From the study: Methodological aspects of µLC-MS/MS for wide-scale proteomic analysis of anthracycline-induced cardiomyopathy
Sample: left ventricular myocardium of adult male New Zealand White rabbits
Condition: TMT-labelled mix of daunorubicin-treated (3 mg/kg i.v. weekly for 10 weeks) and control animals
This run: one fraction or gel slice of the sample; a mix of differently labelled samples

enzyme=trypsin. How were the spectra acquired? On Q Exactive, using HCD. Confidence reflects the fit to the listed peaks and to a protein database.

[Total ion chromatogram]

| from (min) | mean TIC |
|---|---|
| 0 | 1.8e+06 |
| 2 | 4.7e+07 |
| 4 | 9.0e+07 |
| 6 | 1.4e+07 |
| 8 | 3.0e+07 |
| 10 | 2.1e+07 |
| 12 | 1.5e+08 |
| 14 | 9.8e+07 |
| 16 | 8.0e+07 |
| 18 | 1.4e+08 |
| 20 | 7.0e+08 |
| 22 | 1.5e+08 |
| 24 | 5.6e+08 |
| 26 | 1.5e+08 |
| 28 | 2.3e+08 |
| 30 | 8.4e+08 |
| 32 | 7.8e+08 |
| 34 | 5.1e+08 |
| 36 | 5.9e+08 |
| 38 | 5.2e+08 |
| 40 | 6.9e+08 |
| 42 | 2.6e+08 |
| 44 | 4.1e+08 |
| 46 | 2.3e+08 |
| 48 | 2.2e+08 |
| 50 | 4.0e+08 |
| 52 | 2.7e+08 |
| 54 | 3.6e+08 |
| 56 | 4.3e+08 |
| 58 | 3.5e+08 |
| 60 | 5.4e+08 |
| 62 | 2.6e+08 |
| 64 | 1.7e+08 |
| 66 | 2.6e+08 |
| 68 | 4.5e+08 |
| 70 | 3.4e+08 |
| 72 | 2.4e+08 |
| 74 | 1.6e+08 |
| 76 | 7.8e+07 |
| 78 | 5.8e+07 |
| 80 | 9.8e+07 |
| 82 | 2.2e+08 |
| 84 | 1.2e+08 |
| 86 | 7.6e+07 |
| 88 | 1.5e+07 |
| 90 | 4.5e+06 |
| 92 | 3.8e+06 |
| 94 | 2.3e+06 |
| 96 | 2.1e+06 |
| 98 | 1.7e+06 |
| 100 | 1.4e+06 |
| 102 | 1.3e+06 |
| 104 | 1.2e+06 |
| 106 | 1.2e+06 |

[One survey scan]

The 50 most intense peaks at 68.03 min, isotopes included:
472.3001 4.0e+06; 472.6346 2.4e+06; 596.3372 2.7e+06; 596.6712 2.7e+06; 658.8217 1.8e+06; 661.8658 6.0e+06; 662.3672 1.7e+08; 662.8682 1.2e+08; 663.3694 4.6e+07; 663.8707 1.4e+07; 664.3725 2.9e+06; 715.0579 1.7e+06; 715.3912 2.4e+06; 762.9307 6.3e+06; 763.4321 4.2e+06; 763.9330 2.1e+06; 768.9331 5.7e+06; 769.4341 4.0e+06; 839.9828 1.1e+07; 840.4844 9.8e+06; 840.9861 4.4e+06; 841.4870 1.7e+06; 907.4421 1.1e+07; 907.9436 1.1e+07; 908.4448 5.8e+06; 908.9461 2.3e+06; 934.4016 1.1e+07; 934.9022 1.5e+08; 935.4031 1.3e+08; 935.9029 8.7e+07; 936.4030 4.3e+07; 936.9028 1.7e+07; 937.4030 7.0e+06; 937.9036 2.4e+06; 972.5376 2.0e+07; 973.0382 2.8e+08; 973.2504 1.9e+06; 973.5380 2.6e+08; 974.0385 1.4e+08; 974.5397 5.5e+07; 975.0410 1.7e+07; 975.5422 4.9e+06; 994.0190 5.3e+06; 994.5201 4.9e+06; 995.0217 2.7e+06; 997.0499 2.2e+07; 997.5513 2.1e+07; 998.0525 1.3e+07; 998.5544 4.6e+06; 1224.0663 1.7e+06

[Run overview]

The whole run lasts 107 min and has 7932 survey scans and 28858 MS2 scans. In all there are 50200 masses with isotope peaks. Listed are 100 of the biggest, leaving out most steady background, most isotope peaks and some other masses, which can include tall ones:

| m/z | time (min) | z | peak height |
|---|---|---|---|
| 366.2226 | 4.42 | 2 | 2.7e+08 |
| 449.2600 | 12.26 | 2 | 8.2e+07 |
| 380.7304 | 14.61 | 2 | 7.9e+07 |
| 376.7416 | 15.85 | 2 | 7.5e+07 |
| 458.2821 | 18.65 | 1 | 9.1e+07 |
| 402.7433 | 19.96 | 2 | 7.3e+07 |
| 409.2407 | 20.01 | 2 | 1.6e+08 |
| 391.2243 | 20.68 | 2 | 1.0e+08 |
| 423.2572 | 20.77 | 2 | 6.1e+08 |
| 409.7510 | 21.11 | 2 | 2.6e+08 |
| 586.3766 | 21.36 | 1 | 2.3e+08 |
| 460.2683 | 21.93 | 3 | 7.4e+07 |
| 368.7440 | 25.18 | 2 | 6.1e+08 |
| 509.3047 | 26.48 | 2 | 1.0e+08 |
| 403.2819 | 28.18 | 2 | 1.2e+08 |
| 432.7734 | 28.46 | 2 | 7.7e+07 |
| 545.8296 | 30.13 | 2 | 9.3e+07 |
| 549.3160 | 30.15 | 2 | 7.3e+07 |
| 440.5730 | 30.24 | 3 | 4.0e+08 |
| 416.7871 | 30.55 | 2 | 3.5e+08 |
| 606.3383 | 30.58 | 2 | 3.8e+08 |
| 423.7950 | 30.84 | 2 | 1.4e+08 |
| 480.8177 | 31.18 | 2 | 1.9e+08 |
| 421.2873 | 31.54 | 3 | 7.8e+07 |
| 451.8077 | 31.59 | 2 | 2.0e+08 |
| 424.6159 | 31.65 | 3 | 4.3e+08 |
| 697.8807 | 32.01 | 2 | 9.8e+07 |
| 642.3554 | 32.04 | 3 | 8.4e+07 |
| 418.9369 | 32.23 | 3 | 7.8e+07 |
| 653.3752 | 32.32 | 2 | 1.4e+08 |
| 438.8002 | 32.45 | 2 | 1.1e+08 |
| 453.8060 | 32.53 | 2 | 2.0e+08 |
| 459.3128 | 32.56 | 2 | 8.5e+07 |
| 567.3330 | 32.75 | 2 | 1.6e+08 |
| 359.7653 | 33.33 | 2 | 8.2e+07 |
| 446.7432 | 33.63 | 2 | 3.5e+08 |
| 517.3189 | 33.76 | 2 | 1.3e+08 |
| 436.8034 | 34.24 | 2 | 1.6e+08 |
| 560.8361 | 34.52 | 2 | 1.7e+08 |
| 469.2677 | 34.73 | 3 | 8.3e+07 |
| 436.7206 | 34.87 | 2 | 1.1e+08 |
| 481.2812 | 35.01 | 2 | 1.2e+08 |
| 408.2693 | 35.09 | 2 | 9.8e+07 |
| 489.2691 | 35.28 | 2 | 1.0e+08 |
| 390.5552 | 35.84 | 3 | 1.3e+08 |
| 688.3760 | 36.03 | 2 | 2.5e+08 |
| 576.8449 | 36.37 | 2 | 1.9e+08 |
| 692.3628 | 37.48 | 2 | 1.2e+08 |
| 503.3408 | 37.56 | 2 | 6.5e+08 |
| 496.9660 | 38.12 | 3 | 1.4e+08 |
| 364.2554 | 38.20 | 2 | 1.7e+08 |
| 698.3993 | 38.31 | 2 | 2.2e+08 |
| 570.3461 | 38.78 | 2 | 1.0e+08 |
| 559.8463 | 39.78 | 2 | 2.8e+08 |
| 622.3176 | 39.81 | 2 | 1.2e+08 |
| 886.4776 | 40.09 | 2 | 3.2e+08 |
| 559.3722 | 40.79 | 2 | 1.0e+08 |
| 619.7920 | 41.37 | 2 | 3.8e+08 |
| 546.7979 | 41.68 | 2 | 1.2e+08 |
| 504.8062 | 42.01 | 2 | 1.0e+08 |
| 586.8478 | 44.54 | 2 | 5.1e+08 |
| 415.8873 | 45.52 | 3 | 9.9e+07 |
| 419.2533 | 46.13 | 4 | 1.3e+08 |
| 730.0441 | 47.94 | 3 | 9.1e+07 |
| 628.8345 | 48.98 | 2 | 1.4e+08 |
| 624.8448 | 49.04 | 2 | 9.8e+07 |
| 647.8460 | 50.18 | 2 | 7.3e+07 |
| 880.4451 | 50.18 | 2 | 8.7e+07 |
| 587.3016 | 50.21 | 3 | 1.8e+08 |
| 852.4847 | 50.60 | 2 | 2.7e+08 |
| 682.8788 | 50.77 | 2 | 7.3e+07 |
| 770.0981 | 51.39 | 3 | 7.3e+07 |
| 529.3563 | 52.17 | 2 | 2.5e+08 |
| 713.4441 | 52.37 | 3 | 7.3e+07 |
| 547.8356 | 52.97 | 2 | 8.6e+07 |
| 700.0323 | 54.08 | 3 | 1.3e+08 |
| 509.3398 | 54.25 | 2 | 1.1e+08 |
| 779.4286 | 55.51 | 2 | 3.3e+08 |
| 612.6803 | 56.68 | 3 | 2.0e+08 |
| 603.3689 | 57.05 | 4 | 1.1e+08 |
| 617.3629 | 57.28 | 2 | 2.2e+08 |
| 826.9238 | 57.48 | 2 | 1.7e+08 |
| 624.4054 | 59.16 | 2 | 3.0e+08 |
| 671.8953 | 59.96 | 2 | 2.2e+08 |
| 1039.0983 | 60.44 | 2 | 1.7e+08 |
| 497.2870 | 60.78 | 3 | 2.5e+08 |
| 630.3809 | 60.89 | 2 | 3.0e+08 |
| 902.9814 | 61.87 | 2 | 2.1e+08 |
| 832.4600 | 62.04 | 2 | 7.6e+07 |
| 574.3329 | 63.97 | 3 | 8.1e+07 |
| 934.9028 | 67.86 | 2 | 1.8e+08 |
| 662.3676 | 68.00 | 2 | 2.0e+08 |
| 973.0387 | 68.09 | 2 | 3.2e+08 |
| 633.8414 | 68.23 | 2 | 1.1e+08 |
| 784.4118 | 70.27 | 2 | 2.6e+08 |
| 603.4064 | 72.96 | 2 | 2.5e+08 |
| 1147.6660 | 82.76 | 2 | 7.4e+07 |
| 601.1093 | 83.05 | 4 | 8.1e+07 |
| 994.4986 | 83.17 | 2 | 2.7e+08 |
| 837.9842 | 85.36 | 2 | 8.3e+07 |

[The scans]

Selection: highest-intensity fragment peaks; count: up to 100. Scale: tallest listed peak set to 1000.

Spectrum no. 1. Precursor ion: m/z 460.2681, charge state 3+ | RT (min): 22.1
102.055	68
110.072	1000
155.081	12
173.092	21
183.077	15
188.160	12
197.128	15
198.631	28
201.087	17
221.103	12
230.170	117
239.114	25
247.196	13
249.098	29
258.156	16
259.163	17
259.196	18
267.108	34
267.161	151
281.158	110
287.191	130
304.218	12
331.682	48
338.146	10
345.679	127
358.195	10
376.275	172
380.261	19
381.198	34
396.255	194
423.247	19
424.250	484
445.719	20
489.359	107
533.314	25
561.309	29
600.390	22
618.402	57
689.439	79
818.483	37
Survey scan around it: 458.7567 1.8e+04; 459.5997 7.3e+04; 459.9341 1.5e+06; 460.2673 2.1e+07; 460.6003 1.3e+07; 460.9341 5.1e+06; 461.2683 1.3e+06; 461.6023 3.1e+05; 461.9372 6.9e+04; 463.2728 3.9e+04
Best hit: [TMT6plex]-GHHEAEIK[TMT6plex]
How sure: 0.85
Alternatives: [TMT6plex]-GHHEAELK[TMT6plex], 0.15
The I/L forms fit the peaks equally well.
Fragment annotation for the leading candidate:
- 376.275: y1
- 489.359: y2
- 618.402: y3
- 689.439: y4
- 818.483: y5
- 287.191: b1
- 424.250: b2
- 561.309: b3
- 281.158: b3 2+
- 345.679: b4 2+
- 381.198: b5 2+
- 445.719: b6 2+
- 600.390: y3-H2O
- 259.196: a1
- 396.255: a2
- 533.314: a3
- 173.092: int EA-CO
- 183.077: int EA-H2O
- 201.087: int EA
- 239.114: int HE-CO
- 249.098: int HE-H2O
- 267.108: int HE
- 338.146: int HEA
- 102.055: E immonium
- 110.072: H immonium
- 230.170: whole tag

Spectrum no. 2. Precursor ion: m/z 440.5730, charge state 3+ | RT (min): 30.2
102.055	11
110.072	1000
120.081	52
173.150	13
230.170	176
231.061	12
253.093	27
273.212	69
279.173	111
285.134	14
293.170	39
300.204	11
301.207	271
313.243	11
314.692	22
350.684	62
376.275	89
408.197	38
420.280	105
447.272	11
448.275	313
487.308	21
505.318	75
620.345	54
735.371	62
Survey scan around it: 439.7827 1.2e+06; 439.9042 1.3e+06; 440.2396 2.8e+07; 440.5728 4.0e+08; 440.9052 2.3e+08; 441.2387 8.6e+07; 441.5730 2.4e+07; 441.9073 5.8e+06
Best hit: [TMT6plex]-AFHDDEK[TMT6plex]
How sure: 0.99
Fragment annotation:
- 376.275: y1
- 505.318: y2
- 620.345: y3
- 735.371: y4
- 301.207: b1
- 448.275: b2
- 293.170: b3 2+
- 350.684: b4 2+
- 408.197: b5 2+
- 487.308: y2-H2O
- 273.212: a1
- 420.280: a2
- 231.061: int DD
- 253.093: int HD
- 285.134: int FH
- 102.055: E immonium
- 110.072: H immonium
- 120.081: F immonium
- 230.170: whole tag

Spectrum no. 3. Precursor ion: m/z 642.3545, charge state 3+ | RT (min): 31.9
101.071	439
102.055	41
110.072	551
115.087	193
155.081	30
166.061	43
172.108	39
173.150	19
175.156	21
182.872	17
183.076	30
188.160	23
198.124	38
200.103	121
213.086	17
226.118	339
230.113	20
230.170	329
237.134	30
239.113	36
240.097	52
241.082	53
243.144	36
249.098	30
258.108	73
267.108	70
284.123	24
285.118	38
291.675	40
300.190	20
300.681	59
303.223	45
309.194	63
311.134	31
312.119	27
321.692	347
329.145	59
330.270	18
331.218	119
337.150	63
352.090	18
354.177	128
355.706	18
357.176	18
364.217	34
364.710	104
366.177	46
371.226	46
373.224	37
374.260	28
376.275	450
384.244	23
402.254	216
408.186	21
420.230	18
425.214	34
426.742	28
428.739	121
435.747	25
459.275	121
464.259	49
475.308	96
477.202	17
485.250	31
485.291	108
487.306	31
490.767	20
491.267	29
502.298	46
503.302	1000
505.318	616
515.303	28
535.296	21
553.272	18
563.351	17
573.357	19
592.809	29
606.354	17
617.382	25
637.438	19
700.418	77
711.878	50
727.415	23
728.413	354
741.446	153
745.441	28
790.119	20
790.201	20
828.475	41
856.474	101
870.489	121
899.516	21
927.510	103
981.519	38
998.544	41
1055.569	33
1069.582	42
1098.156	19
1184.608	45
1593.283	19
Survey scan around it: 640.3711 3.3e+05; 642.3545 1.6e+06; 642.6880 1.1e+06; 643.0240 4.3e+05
Best hit: [TMT6plex]-TATPQQAQEVHEK[TMT6plex]
How sure: 0.99
Fragment annotation:
- 376.275: y1
- 505.318: y2
- 321.692: y3 2+
- 741.446: y4
- 371.226: y4 2+
- 870.489: y5
- 435.747: y5 2+
- 998.544: y6
- 1069.582: y7
- 535.296: y7 2+
- 711.878: y10 2+
- 331.218: b1
- 402.254: b2
- 503.302: b3
- 728.413: b5
- 856.474: b6
- 927.510: b7
- 1055.569: b8
- 1184.608: b9
- 487.306: y2-H2O
- 426.742: y5-H2O 2+
- 981.519: y6-NH3
- 490.767: y6-H2O 2+
- 491.267: y6-NH3 2+
- 384.244: b2-H2O
- 485.291: b3-H2O
- 303.223: a1
- 374.260: a2
- 475.308: a3
- 700.418: a5
- 828.475: a6
- 899.516: a7
- 172.108: int QA-CO
- 198.124: int PQ-CO
- 200.103: int QA
- 226.118: int PQ
- 230.113: int QE-CO
- 237.134: int VH
- 239.113: int HE-CO
- 240.097: int QE-H2O
- 249.098: int HE-H2O
- 258.108: int QE
- 267.108: int HE
- 311.134: int AQE-H2O
- 329.145: int AQE
- 354.177: int PQQ
- 357.176: int QEV
- 366.177: int EVH
- 425.214: int PQQA
- 553.272: int PQQAQ
- 101.071: Q immonium
- 102.055: E immonium
- 110.072: H immonium
- 230.170: whole tag

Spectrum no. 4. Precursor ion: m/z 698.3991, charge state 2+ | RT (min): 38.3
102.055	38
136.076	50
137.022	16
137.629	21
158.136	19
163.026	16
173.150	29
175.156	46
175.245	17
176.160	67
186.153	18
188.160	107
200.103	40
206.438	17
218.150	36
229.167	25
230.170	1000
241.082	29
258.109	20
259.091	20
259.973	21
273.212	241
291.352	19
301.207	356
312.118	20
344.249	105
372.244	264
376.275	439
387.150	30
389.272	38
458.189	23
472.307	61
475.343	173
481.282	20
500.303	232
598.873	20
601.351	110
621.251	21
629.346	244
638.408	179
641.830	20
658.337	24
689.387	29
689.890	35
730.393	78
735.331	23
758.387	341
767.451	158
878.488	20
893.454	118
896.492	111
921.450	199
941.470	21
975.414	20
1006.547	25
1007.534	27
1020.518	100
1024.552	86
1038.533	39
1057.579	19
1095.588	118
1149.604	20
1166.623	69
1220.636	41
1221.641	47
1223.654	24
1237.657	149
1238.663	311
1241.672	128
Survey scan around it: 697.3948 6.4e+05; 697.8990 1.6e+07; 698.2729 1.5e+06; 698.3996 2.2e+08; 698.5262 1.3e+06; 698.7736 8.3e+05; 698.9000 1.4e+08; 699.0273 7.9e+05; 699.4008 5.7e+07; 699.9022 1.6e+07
Best hit: [TMT6plex]-AAQEEYVK[TMT6plex]
How sure: 0.99
Fragment annotation:
- 376.275: y1
- 475.343: y2
- 638.408: y3
- 767.451: y4
- 896.492: y5
- 1024.552: y6
- 1095.588: y7
- 301.207: b1
- 372.244: b2
- 500.303: b3
- 629.346: b4
- 758.387: b5
- 921.450: b6
- 1020.518: b7
- 878.488: y5-H2O
- 1006.547: y6-H2O
- 273.212: a1
- 344.249: a2
- 472.307: a3
- 601.351: a4
- 730.393: a5
- 893.454: a6
- 689.387: parent-H2O 2+
- 689.890: parent-NH3 2+
- 200.103: int AQ
- 241.082: int EE-H2O
- 258.109: int QE
- 259.091: int EE
- 387.150: int QEE
- 458.189: int AQEE
- 102.055: E immonium
- 136.076: Y immonium
- 230.170: whole tag

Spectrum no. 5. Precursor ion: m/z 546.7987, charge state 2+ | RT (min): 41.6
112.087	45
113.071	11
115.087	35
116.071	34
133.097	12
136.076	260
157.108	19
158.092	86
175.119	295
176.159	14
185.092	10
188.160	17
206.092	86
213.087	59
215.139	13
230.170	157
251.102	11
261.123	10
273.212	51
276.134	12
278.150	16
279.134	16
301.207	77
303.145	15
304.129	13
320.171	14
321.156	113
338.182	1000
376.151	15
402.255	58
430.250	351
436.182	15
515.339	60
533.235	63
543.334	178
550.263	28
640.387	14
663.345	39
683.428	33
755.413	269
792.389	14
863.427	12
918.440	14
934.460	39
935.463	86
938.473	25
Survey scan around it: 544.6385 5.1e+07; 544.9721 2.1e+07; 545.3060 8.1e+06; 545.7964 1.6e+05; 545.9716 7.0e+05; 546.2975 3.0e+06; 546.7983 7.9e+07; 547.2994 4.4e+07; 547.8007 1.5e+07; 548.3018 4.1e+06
Best hit: [TMT6plex]-AELPDYR
How sure: 0.99
Fragment annotation:
- 175.119: y1
- 338.182: y2
- 550.263: y4
- 663.345: y5
- 792.389: y6
- 301.207: b1
- 430.250: b2
- 543.334: b3
- 640.387: b4
- 755.413: b5
- 157.108: y1-H2O
- 158.092: y1-NH3
- 320.171: y2-H2O
- 321.156: y2-NH3
- 436.182: y3-NH3
- 533.235: y4-NH3
- 273.212: a1
- 402.255: a2
- 515.339: a3
- 185.092: int PD-CO
- 213.087: int PD
- 376.151: int PDY
- 112.087: R-NH3 immonium
- 136.076: Y immonium
- 230.170: whole tag

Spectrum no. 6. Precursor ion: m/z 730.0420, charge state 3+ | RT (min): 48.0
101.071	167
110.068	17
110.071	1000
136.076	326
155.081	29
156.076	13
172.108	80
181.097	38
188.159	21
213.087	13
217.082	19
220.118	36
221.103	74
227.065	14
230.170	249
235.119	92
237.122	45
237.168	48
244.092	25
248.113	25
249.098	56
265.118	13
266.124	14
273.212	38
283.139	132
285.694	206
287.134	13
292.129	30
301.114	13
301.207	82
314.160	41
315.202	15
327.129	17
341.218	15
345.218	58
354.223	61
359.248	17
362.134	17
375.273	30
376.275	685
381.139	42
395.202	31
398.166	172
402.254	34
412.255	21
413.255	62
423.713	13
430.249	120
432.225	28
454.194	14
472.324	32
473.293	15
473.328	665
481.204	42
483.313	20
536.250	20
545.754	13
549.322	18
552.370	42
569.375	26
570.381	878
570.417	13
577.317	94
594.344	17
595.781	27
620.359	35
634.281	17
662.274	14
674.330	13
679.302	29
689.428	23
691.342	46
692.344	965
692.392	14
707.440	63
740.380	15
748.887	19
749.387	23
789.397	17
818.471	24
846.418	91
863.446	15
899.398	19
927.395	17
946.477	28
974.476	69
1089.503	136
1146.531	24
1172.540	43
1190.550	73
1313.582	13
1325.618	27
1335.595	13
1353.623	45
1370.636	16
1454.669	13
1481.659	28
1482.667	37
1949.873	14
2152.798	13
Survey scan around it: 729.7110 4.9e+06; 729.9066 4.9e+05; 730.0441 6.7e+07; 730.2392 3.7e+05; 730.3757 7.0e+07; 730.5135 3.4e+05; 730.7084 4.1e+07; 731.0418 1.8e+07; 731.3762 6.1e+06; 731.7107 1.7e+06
Best hit: [TMT6plex]-AEFDPGQDTYQHPPK[TMT6plex]
How sure: 0.99
Fragment annotation:
- 376.275: y1
- 473.328: y2
- 237.168: y2 2+
- 570.381: y3
- 285.694: y3 2+
- 707.440: y4
- 354.223: y4 2+
- 748.887: y11 2+
- 301.207: b1
- 430.249: b2
- 577.317: b3
- 692.344: b4
- 789.397: b5
- 846.418: b6
- 974.476: b7
- 1089.503: b8
- 1190.550: b9
- 1353.623: b10
- 1481.659: b11
- 359.248: y1-NH3
- 552.370: y3-H2O
- 689.428: y4-H2O
- 818.471: y5-NH3
- 740.380: y11-NH3 2+
- 674.330: b4-H2O
- 1172.540: b9-H2O
- 1335.595: b10-H2O
- 273.212: a1
- 402.254: a2
- 549.322: a3
- 946.477: a7
- 1325.618: a10
- 155.081: int PG
- 213.087: int DP
- 217.082: int DT
- 235.119: int HP
- 237.122: int TY-CO
- 244.092: int QD
- 265.118: int TY
- 266.124: int QH
- 283.139: int PGQ
- 292.129: int YQ
- 301.114: int GQD
- 398.166: int DPGQ
- 662.274: int PGQDTY
- 101.071: Q immonium
- 110.071: H immonium
- 136.076: Y immonium
- 230.170: whole tag
- 749.387: y11 2+ isotope
- 1482.667: b11 isotope

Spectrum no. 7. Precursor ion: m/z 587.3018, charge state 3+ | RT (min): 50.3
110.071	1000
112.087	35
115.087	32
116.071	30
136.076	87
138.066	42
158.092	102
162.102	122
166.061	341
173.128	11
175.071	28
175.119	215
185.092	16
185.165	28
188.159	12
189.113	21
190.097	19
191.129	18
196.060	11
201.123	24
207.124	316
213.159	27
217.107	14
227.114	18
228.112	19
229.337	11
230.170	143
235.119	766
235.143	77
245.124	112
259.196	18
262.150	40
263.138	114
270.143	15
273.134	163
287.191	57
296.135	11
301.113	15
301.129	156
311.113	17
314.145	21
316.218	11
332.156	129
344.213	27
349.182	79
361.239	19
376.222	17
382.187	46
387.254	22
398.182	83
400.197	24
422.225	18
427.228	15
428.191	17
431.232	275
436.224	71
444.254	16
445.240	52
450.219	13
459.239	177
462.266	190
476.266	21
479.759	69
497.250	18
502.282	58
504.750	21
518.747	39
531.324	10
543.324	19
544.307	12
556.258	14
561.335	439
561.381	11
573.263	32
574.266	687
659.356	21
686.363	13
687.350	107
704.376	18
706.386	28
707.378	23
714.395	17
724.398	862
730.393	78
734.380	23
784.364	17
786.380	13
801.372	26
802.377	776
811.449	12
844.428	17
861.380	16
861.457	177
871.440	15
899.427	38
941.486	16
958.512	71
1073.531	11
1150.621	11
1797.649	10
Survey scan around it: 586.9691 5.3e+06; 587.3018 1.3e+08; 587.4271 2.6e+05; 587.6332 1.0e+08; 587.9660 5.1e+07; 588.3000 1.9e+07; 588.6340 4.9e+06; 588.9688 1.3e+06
Best hit: [TMT6plex]-GGDDLDPHYVLSSR
How sure: 0.99
Fragment annotation:
- 175.119: y1
- 262.150: y2
- 349.182: y3
- 462.266: y4
- 561.335: y5
- 724.398: y6
- 861.457: y7
- 431.232: y7 2+
- 958.512: y8
- 479.759: y8 2+
- 1073.531: y9
- 287.191: b1
- 344.213: b2
- 459.239: b3
- 574.266: b4
- 687.350: b5
- 802.377: b6
- 899.427: b7
- 518.747: b8 2+
- 158.092: y1-NH3
- 245.124: y2-NH3
- 332.156: y3-NH3
- 444.254: y4-H2O
- 445.240: y4-NH3
- 543.324: y5-H2O
- 544.307: y5-NH3
- 706.386: y6-H2O
- 707.378: y6-NH3
- 844.428: y7-NH3
- 422.225: y7-H2O 2+
- 941.486: y8-NH3
- 556.258: b4-H2O
- 784.364: b6-H2O
- 259.196: a1
- 316.218: a2
- 659.356: a5
- 871.440: a7
- 173.128: int LS-CO
- 175.071: int SS
- 185.165: int VL-CO
- 201.123: int LS
- 207.124: int PH-CO
- 213.159: int VL
- 235.119: int PH
- 235.143: int YV-CO
- 263.138: int YV
- 273.134: int HY-CO
- 301.129: int HY
- 376.222: int YVL
- 398.182: int PHY
- 400.197: int HYV
- 497.250: int PHYV
- 110.071: H immonium
- 112.087: R-NH3 immonium
- 136.076: Y immonium
- 230.170: whole tag

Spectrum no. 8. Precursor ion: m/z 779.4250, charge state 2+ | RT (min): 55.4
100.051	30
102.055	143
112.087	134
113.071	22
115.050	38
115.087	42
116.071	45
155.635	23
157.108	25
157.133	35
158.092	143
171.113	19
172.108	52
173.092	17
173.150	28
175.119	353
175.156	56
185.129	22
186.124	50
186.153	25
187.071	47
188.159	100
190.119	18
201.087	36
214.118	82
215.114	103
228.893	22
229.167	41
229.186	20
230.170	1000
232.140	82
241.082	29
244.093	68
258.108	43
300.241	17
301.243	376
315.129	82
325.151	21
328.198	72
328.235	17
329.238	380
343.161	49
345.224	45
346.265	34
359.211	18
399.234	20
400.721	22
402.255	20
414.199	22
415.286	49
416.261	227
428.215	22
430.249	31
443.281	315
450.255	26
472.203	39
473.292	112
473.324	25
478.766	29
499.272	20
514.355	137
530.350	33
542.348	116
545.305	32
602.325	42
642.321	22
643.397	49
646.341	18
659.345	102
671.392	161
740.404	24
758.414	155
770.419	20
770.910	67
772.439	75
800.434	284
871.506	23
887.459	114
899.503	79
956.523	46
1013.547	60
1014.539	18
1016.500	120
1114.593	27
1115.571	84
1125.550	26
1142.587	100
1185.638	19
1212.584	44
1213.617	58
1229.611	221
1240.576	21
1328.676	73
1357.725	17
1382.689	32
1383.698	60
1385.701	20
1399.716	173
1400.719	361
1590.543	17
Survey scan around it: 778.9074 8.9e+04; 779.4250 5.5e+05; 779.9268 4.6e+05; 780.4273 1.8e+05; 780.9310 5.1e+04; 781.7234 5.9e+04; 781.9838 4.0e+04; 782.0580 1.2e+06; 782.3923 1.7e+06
Best hit: [TMT6plex]-VNVEEVGGEALGR
How sure: 0.99
Fragment annotation:
- 175.119: y1
- 232.140: y2
- 345.224: y3
- 416.261: y4
- 545.305: y5
- 602.325: y6
- 659.345: y7
- 758.414: y8
- 887.459: y9
- 1016.500: y10
- 1115.571: y11
- 1229.611: y12
- 329.238: b1
- 443.281: b2
- 542.348: b3
- 671.392: b4
- 800.434: b5
- 899.503: b6
- 956.523: b7
- 1013.547: b8
- 1142.587: b9
- 1213.617: b10
- 157.108: y1-H2O
- 158.092: y1-NH3
- 215.114: y2-NH3
- 328.198: y3-NH3
- 399.234: y4-NH3
- 642.321: y7-NH3
- 740.404: y8-H2O
- 1212.584: y12-NH3
- 301.243: a1
- 415.286: a2
- 514.355: a3
- 643.397: a4
- 772.439: a5
- 871.506: a6
- 1114.593: a9
- 1185.638: a10
- 770.419: parent-H2O 2+
- 770.910: parent-NH3 2+
- 115.050: int GG
- 157.133: int AL-CO
- 171.113: int LG
- 173.092: int EA-CO
- 185.129: int AL
- 186.124: int NV-CO
- 187.071: int GE
- 201.087: int EA
- 214.118: int NV
- 244.093: int GGE
- 258.108: int GEA
- 315.129: int GGEA
- 325.151: int NVE-H2O
- 343.161: int NVE
- 472.203: int NVEE
- 102.055: E immonium
- 112.087: R-NH3 immonium
- 230.170: whole tag

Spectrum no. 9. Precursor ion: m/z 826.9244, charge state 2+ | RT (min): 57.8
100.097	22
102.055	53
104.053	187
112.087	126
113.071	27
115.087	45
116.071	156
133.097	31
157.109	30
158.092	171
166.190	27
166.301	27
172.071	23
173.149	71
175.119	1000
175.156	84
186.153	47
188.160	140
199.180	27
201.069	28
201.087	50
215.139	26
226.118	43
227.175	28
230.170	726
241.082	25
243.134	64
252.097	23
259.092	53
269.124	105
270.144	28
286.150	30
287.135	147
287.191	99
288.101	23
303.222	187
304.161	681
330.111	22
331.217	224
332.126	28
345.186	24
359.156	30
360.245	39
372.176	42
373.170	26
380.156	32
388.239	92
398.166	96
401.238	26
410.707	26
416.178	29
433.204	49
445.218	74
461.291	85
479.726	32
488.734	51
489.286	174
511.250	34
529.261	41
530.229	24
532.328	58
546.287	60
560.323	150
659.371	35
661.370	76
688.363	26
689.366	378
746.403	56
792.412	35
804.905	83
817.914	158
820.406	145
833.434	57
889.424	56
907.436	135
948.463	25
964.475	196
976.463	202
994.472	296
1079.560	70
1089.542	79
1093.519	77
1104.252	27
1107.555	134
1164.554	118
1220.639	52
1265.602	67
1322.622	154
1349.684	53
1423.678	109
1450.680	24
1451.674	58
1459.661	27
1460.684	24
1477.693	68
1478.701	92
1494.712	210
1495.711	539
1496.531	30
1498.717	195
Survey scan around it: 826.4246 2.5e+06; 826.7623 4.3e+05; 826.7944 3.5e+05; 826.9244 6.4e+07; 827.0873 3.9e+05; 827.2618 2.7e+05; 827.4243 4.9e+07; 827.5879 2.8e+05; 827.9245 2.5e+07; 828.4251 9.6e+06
Best hit: [TMT6plex]-TGTAEMSSILEER
How sure: 0.99
Fragment annotation:
- 175.119: y1
- 304.161: y2
- 433.204: y3
- 546.287: y4
- 659.371: y5
- 746.403: y6
- 833.434: y7
- 964.475: y8
- 1093.519: y9
- 1164.554: y10
- 1265.602: y11
- 1322.622: y12
- 331.217: b1
- 388.239: b2
- 489.286: b3
- 560.323: b4
- 689.366: b5
- 820.406: b6
- 907.436: b7
- 994.472: b8
- 1107.555: b9
- 1220.639: b10
- 1349.684: b11
- 157.109: y1-H2O
- 158.092: y1-NH3
- 286.150: y2-H2O
- 287.135: y2-NH3
- 416.178: y3-NH3
- 529.261: y4-NH3
- 889.424: b7-H2O
- 976.463: b8-H2O
- 1089.542: b9-H2O
- 303.222: a1
- 360.245: a2
- 461.291: a3
- 532.328: a4
- 661.370: a5
- 792.412: a6
- 1079.560: a9
- 817.914: parent-H2O 2+
- 199.180: int IL-CO
- 201.087: int AE
- 215.139: int LE-CO
- 227.175: int IL
- 241.082: int EE-H2O
- 243.134: int LE
- 259.092: int EE
- 332.126: int AEM
- 359.156: int GTAE
- 372.176: int LEE
- 401.238: int SSIL
- 102.055: E immonium
- 104.053: M immonium
- 112.087: R-NH3 immonium
- 230.170: whole tag

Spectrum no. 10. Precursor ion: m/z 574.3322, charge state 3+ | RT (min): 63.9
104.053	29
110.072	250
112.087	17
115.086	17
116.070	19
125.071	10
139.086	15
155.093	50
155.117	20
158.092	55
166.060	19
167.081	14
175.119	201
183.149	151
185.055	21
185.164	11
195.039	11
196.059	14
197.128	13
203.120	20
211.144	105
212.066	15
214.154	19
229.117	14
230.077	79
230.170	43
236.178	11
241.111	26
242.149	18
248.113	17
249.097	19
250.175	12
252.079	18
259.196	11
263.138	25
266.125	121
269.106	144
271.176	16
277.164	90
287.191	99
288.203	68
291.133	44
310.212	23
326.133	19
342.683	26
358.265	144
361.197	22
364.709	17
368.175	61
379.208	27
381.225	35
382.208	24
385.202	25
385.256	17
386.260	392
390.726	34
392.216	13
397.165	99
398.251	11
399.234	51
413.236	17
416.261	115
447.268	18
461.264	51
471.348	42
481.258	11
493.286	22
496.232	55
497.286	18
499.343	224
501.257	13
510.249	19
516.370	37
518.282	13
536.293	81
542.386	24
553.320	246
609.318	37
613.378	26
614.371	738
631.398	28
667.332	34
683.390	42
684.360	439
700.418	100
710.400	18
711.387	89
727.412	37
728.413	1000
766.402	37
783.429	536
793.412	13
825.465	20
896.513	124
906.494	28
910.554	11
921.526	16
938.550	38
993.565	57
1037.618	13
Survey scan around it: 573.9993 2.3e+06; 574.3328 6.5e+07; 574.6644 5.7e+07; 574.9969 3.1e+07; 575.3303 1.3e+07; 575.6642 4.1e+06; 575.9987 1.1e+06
Best hit: [TMT6plex]-GVIDNPLVMHQLR
How sure: 0.99
Fragment annotation:
- 175.119: y1
- 288.203: y2
- 416.261: y3
- 553.320: y4
- 277.164: y4 2+
- 684.360: y5
- 342.683: y5 2+
- 783.429: y6
- 392.216: y6 2+
- 896.513: y7
- 993.565: y8
- 497.286: y8 2+
- 287.191: b1
- 386.260: b2
- 499.343: b3
- 614.371: b4
- 728.413: b5
- 825.465: b6
- 938.550: b7
- 1037.618: b8
- 158.092: y1-NH3
- 271.176: y2-NH3
- 398.251: y3-H2O
- 399.234: y3-NH3
- 536.293: y4-NH3
- 667.332: y5-NH3
- 766.402: y6-NH3
- 710.400: b5-H2O
- 711.387: b5-NH3
- 921.526: b7-NH3
- 259.196: a1
- 358.265: a2
- 471.348: a3
- 700.418: a5
- 910.554: a7
- 183.149: int PL-CO
- 211.144: int PL
- 214.154: int QL-CO
- 229.117: int ID
- 230.077: int DN
- 241.111: int MH-CO
- 242.149: int QL
- 266.125: int HQ
- 269.106: int MH
- 310.212: int PLV
- 368.175: int VMH
- 379.208: int HQL
- 397.165: int MHQ
- 481.258: int LVMH
- 496.232: int VMHQ
- 510.249: int MHQL
- 104.053: M immonium
- 110.072: H immonium
- 112.087: R-NH3 immonium
- 230.170: whole tag

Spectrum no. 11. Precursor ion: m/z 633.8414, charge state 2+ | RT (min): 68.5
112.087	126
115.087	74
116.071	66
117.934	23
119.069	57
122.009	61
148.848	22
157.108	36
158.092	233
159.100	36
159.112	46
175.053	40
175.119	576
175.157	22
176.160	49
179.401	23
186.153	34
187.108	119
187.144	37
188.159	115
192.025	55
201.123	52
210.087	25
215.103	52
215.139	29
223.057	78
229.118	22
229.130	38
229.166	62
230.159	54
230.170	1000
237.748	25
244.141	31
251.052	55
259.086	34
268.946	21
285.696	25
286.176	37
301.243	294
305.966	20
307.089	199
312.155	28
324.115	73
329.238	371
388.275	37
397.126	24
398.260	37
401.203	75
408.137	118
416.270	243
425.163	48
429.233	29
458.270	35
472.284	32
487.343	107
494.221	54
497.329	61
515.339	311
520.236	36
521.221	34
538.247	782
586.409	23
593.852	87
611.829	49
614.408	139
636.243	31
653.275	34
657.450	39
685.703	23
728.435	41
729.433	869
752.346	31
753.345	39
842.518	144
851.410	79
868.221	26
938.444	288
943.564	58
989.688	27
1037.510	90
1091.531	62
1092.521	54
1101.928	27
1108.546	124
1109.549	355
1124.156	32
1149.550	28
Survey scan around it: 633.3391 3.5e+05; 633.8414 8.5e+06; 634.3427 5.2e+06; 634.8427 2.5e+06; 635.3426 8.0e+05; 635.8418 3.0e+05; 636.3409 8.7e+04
Best hit: [TMT6plex]-VSVVDLTC[Methylthio]R
How sure: 0.99
Fragment annotation:
- 175.119: y1
- 324.115: y2
- 425.163: y3
- 538.247: y4
- 653.275: y5
- 752.346: y6
- 851.410: y7
- 938.444: y8
- 329.238: b1
- 416.270: b2
- 515.339: b3
- 614.408: b4
- 729.433: b5
- 842.518: b6
- 943.564: b7
- 157.108: y1-H2O
- 158.092: y1-NH3
- 307.089: y2-NH3
- 408.137: y3-NH3
- 520.236: y4-H2O
- 521.221: y4-NH3
- 636.243: y5-NH3
- 398.260: b2-H2O
- 497.329: b3-H2O
- 301.243: a1
- 388.275: a2
- 487.343: a3
- 586.409: a4
- 159.112: int SV-CO
- 187.108: int SV
- 187.144: int LT-CO
- 201.123: int DL-CO
- 215.103: int VD
- 215.139: int LT
- 223.057: int TC[Methylthio]-CO
- 229.118: int DL
- 251.052: int TC[Methylthio]
- 286.176: int SVV
- 401.203: int SVVD
- 429.233: int VDLT
- 112.087: R-NH3 immonium
- 230.170: whole tag

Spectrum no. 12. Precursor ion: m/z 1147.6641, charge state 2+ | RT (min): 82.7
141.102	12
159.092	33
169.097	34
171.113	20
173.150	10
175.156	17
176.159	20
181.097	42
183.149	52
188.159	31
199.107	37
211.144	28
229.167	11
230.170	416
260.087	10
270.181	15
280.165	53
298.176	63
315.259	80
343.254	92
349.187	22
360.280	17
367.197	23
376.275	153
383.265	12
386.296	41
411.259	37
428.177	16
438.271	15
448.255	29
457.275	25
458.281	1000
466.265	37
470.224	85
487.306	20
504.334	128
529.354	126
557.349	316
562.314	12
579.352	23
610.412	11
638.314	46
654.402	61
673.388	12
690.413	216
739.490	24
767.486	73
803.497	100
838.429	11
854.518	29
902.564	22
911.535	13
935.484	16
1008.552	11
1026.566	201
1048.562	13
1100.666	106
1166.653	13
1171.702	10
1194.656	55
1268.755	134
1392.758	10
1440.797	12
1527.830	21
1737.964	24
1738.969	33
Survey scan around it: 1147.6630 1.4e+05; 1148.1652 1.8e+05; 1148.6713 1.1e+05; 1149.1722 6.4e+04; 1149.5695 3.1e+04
Best hit: [TMT6plex]-LDVPISGDPAPTVIWQK[TMT6plex]
How sure: 0.99
Fragment annotation:
- 376.275: y1
- 504.334: y2
- 690.413: y3
- 803.497: y4
- 902.564: y5
- 1100.666: y7
- 1171.702: y8
- 1268.755: y9
- 1440.797: y11
- 1527.830: y12
- 1737.964: y14
- 343.254: b1
- 458.281: b2
- 557.349: b3
- 654.402: b4
- 767.486: b5
- 854.518: b6
- 911.535: b7
- 1026.566: b8
- 1194.656: b10
- 1392.758: b12
- 487.306: y2-NH3
- 673.388: y3-NH3
- 1008.552: b8-H2O
- 315.259: a1
- 529.354: a3
- 739.490: a5
- 141.102: int PA-CO
- 169.097: int PA
- 171.113: int PT-CO
- 181.097: int PT-H2O
- 183.149: int PI-CO
- 199.107: int PT
- 211.144: int PI
- 260.087: int SGD
- 280.165: int PIS-H2O
- 298.176: int PIS
- 367.197: int PAPT
- 411.259: int PTVI
- 466.265: int PAPTV
- 470.224: int PISGD
- 579.352: int PAPTVI
- 159.092: W immonium
- 230.170: whole tag
- 1738.969: y14 isotope

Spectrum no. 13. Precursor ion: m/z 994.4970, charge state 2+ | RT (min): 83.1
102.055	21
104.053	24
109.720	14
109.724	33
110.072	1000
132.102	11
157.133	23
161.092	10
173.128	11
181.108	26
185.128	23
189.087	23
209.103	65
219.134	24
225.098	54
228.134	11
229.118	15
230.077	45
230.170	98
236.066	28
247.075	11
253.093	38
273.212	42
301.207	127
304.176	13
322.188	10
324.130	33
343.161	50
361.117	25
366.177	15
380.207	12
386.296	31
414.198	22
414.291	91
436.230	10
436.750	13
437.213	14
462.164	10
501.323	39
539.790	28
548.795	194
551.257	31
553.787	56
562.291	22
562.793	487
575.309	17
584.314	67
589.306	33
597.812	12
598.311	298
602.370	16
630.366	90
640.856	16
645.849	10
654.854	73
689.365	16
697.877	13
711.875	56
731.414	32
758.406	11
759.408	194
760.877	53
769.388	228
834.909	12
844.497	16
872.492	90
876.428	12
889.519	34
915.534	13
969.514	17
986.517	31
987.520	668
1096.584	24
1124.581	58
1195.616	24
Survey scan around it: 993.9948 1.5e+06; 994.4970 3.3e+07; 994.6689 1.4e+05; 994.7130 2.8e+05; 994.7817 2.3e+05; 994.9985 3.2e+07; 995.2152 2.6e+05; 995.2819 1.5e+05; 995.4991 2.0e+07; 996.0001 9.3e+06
Best hit: [TMT6plex]-AISEELDHALNDMTSI
How sure: 0.99
Fragment annotation:
- 132.102: y1
- 219.134: y2
- 301.207: b1
- 414.291: b2
- 501.323: b3
- 630.366: b4
- 759.408: b5
- 872.492: b6
- 987.520: b7
- 1124.581: b8
- 562.793: b8 2+
- 1195.616: b9
- 598.311: b9 2+
- 654.854: b10 2+
- 711.875: b11 2+
- 769.388: b12 2+
- 834.909: b13 2+
- 969.514: b7-H2O
- 553.787: b8-H2O 2+
- 589.306: b9-H2O 2+
- 645.849: b10-H2O 2+
- 760.877: b12-NH3 2+
- 876.428: b14-H2O 2+
- 273.212: a1
- 386.296: a2
- 602.370: a4
- 731.414: a5
- 844.497: a6
- 1096.584: a8
- 157.133: int AL-CO
- 161.092: int TS-CO
- 181.108: int HA-CO
- 185.128: int AL
- 189.087: int TS
- 209.103: int HA
- 225.098: int DH-CO
- 228.134: int LN
- 229.118: int LD
- 230.077: int ND
- 247.075: int DM
- 253.093: int DH
- 322.188: int HAL
- 324.130: int DHA
- 343.161: int LND
- 361.117: int NDM
- 366.177: int LDH
- 414.198: int ALND
- 436.230: int HALN
- 437.213: int LDHA
- 462.164: int NDMT
- 102.055: E immonium
- 104.053: M immonium
- 110.072: H immonium
- 230.170: whole tag

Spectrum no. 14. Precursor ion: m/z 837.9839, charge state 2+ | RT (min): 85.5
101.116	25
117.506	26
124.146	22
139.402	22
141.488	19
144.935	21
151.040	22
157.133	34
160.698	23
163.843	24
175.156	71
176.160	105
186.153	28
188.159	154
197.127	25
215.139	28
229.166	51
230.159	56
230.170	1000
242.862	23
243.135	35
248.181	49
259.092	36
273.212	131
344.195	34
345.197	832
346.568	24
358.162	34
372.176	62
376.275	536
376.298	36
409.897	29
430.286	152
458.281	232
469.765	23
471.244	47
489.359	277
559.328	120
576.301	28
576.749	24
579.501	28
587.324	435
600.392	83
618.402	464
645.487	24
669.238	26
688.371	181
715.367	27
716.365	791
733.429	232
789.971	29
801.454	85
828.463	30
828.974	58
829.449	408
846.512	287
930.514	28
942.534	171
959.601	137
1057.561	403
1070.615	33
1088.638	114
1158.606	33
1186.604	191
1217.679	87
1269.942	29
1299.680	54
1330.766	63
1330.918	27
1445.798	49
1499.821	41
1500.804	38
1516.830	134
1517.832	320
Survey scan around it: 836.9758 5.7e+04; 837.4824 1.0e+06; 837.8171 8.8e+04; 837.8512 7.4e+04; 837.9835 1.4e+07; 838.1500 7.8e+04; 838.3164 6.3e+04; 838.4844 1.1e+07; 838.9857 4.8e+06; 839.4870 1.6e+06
Best hit: [TMT6plex]-DIEEIIDELK[TMT6plex]
How sure: 0.99
Fragment annotation:
- 376.275: y1
- 489.359: y2
- 618.402: y3
- 733.429: y4
- 846.512: y5
- 959.601: y6
- 1088.638: y7
- 1217.679: y8
- 1330.766: y9
- 345.197: b1
- 458.281: b2
- 587.324: b3
- 716.365: b4
- 829.449: b5
- 942.534: b6
- 1057.561: b7
- 1186.604: b8
- 1299.680: b9
- 600.392: y3-H2O
- 430.286: a2
- 559.328: a3
- 688.371: a4
- 801.454: a5
- 1158.606: a8
- 828.974: parent-H2O 2+
- 215.139: int IE-CO
- 243.135: int IE
- 259.092: int EE
- 358.162: int IDE
- 372.176: int IEE
- 471.244: int EIID
- 230.170: whole tag

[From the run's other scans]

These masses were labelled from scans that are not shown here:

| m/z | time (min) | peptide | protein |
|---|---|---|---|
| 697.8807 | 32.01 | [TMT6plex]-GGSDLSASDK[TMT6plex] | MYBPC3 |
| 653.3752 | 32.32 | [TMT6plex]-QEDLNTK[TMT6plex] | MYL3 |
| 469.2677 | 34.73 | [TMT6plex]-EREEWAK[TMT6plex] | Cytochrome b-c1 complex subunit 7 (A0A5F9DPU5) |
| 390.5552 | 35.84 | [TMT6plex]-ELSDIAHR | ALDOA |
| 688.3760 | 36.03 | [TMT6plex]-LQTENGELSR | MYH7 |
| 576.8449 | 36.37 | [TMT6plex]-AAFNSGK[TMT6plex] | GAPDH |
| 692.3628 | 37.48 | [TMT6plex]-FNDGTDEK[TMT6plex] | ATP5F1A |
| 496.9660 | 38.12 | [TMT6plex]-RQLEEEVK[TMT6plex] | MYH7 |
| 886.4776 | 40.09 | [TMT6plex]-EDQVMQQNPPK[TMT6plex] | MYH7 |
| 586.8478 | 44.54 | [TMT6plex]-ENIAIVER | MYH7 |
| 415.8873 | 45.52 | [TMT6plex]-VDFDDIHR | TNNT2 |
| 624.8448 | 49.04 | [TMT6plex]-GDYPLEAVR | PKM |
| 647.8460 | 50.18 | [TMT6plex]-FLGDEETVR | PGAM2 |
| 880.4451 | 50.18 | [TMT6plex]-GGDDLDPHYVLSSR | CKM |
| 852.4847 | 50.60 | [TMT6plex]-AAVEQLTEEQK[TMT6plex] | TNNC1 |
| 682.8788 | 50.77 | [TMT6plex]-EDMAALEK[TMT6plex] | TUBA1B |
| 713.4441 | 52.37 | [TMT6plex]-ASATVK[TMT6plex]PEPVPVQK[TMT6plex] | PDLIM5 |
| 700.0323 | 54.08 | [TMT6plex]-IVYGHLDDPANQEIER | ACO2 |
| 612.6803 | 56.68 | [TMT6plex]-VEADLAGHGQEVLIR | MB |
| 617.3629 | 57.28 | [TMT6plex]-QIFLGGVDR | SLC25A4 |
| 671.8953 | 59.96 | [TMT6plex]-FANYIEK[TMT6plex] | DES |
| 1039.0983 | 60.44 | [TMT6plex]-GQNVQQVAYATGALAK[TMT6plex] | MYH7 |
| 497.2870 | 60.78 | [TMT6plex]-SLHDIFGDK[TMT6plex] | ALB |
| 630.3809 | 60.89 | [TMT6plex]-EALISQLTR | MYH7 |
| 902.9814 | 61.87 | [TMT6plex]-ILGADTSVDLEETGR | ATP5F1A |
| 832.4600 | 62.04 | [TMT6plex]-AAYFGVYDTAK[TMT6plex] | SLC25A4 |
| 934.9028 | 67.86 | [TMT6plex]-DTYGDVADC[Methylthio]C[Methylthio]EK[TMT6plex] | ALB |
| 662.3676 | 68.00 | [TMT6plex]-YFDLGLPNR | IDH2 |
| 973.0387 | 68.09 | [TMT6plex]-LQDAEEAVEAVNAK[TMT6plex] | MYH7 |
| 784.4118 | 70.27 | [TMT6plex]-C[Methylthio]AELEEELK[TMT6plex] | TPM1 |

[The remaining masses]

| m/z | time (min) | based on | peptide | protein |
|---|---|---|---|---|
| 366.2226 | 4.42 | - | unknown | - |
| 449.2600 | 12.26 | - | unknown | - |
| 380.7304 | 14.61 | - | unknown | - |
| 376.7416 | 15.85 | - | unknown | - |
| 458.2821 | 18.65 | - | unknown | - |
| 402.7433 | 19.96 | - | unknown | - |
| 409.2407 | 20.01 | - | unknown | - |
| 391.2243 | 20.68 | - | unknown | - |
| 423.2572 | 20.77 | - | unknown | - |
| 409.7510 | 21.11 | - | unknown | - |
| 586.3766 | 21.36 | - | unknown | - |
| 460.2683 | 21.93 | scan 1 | [TMT6plex]-GHHEAEIK[TMT6plex] | MB |
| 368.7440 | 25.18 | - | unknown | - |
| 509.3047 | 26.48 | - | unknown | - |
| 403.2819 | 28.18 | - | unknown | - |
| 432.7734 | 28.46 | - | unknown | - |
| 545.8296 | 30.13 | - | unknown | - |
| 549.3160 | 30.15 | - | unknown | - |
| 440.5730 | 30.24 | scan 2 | [TMT6plex]-AFHDDEK[TMT6plex] | ALB |
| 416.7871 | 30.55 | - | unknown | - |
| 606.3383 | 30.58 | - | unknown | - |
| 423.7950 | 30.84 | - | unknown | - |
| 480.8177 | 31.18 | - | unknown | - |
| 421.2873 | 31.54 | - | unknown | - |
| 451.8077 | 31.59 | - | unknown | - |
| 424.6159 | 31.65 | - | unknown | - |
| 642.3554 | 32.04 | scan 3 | [TMT6plex]-TATPQQAQEVHEK[TMT6plex] | TPI1 |
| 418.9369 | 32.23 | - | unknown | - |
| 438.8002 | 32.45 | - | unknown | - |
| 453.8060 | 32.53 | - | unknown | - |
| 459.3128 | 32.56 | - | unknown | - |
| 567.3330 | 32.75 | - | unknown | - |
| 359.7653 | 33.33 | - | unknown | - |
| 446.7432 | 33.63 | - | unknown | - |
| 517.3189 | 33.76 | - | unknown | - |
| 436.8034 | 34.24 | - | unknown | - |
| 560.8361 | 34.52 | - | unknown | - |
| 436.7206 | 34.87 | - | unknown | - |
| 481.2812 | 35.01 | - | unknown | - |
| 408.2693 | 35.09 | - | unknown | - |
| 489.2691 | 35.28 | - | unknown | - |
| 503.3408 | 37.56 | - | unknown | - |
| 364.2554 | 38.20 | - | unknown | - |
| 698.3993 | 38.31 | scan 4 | [TMT6plex]-AAQEEYVK[TMT6plex] | ALDOA |
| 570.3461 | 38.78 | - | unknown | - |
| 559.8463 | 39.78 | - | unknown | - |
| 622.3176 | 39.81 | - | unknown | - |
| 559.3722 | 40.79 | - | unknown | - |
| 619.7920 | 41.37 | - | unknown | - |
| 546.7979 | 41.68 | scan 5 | [TMT6plex]-AELPDYR | MYOZ2 |
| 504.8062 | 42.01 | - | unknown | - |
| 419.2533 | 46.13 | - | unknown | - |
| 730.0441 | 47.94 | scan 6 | [TMT6plex]-AEFDPGQDTYQHPPK[TMT6plex] | ACO2 |
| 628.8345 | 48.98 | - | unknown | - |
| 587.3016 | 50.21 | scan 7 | [TMT6plex]-GGDDLDPHYVLSSR | CKM |
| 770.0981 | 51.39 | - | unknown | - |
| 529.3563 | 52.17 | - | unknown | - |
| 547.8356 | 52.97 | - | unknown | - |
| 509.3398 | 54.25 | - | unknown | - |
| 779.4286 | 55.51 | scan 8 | [TMT6plex]-VNVEEVGGEALGR | HBB1 (or a close relative) |
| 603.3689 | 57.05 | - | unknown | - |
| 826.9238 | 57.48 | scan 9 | [TMT6plex]-TGTAEMSSILEER | ATP5F1A |
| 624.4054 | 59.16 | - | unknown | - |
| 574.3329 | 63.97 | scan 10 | [TMT6plex]-GVIDNPLVMHQLR | MYH7 |
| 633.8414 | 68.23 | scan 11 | [TMT6plex]-VSVVDLTC[Methylthio]R | GAPDH |
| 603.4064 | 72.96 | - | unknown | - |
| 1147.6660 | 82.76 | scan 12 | [TMT6plex]-LDVPISGDPAPTVIWQK[TMT6plex] | MYBPC3 |
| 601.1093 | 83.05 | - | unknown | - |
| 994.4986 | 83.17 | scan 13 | [TMT6plex]-AISEELDHALNDMTSI | TPM1 |
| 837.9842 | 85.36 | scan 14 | [TMT6plex]-DIEEIIDELK[TMT6plex] | NDUFV2 |

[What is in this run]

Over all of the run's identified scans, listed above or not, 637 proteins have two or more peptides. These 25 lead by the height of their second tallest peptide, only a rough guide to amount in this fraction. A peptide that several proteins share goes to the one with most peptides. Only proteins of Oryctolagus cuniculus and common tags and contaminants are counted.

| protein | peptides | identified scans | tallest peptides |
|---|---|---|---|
| Myosin-7 (MYH7, G1TW48) | 56 | 202 | 5.1e+08 3.2e+08 3.2e+08 |
| Actin, alpha skeletal muscle (ACTA1, P68135) (or a close relative) | 18 | 97 | 4.5e+08 2.9e+08 7.0e+06 |
| Tropomyosin alpha-1 chain (TPM1, P58772) | 13 | 47 | 2.7e+08 2.6e+08 5.2e+07 |
| Albumin (ALB, P49065) | 22 | 80 | 4.0e+08 2.5e+08 1.8e+08 |
| ATP synthase subunit alpha (ATP5F1A, G1SKT4) | 9 | 34 | 2.1e+08 1.7e+08 1.2e+08 |
| Fructose-bisphosphate aldolase A (ALDOA, P00883) | 12 | 50 | 2.2e+08 1.3e+08 6.1e+07 |
| Glyceraldehyde-3-phosphate dehydrogenase (GAPDH, P46406) | 9 | 30 | 1.9e+08 1.1e+08 9.8e+06 |
| Aconitate hydratase, mitochondrial (ACO2, G1TUX2) | 8 | 25 | 1.3e+08 9.1e+07 4.8e+07 |
| ADP/ATP translocase 1 (SLC25A4, O46373) | 12 | 27 | 2.2e+08 7.6e+07 1.5e+07 |
| Myosin-binding protein C, cardiac-type (MYBPC3, A0A5F9C885) | 17 | 37 | 9.8e+07 7.4e+07 5.3e+07 |
| Myoglobin (MB, P02170) | 3 | 25 | 2.0e+08 7.4e+07 1.4e+06 |
| Isocitrate dehydrogenase [NADP] (IDH2, A0A5F9DQ55) | 13 | 33 | 2.0e+08 5.3e+07 2.9e+07 |
| Filamin C (FLNC, A0A5F9DNN5) | 21 | 54 | 5.1e+07 5.1e+07 4.6e+07 |
| Aspartate aminotransferase, mitochondrial (GOT2, P12345) | 6 | 20 | 6.7e+07 4.8e+07 6.2e+06 |
| Stress-70 protein, mitochondrial (HSPA9, G1SRF7) | 11 | 37 | 4.8e+07 4.6e+07 4.1e+07 |
| Troponin T, cardiac muscle (TNNT2, P09741) | 2 | 13 | 9.9e+07 4.5e+07 |
| Adenylate kinase isoenzyme 1 (AK1, P00569) | 3 | 10 | 3.6e+07 3.4e+07 3.6e+06 |
| Fumarate hydratase, mitochondrial (FH, G1TUE0) | 7 | 25 | 3.5e+07 3.1e+07 1.3e+07 |
| Glycogen phosphorylase, muscle form (PYGM, P00489) | 9 | 27 | 4.9e+07 2.7e+07 2.6e+07 |
| Propionate--CoA ligase (ACSS1, G1T4S6) | 7 | 19 | 4.0e+07 2.7e+07 9.4e+06 |
| F-actin cross-linking protein (ACTN2, G1TEM1) | 15 | 45 | 4.0e+07 2.4e+07 1.0e+07 |
| ATP synthase subunit beta (ATP5F1B, G1SQA8) | 11 | 33 | 3.1e+07 2.4e+07 6.8e+06 |
| NAD(P) transhydrogenase, mitochondrial (NNT, A0A5F9CG18) | 7 | 19 | 6.6e+07 2.4e+07 9.8e+06 |
| Trifunctional enzyme subunit alpha, mitochondrial (HADHA, G1SXX5) | 8 | 18 | 3.3e+07 2.3e+07 1.8e+07 |
| Myomesin-1 (MYOM1, A0A5F9D6W1) | 8 | 18 | 3.5e+07 2.3e+07 1.0e+07 |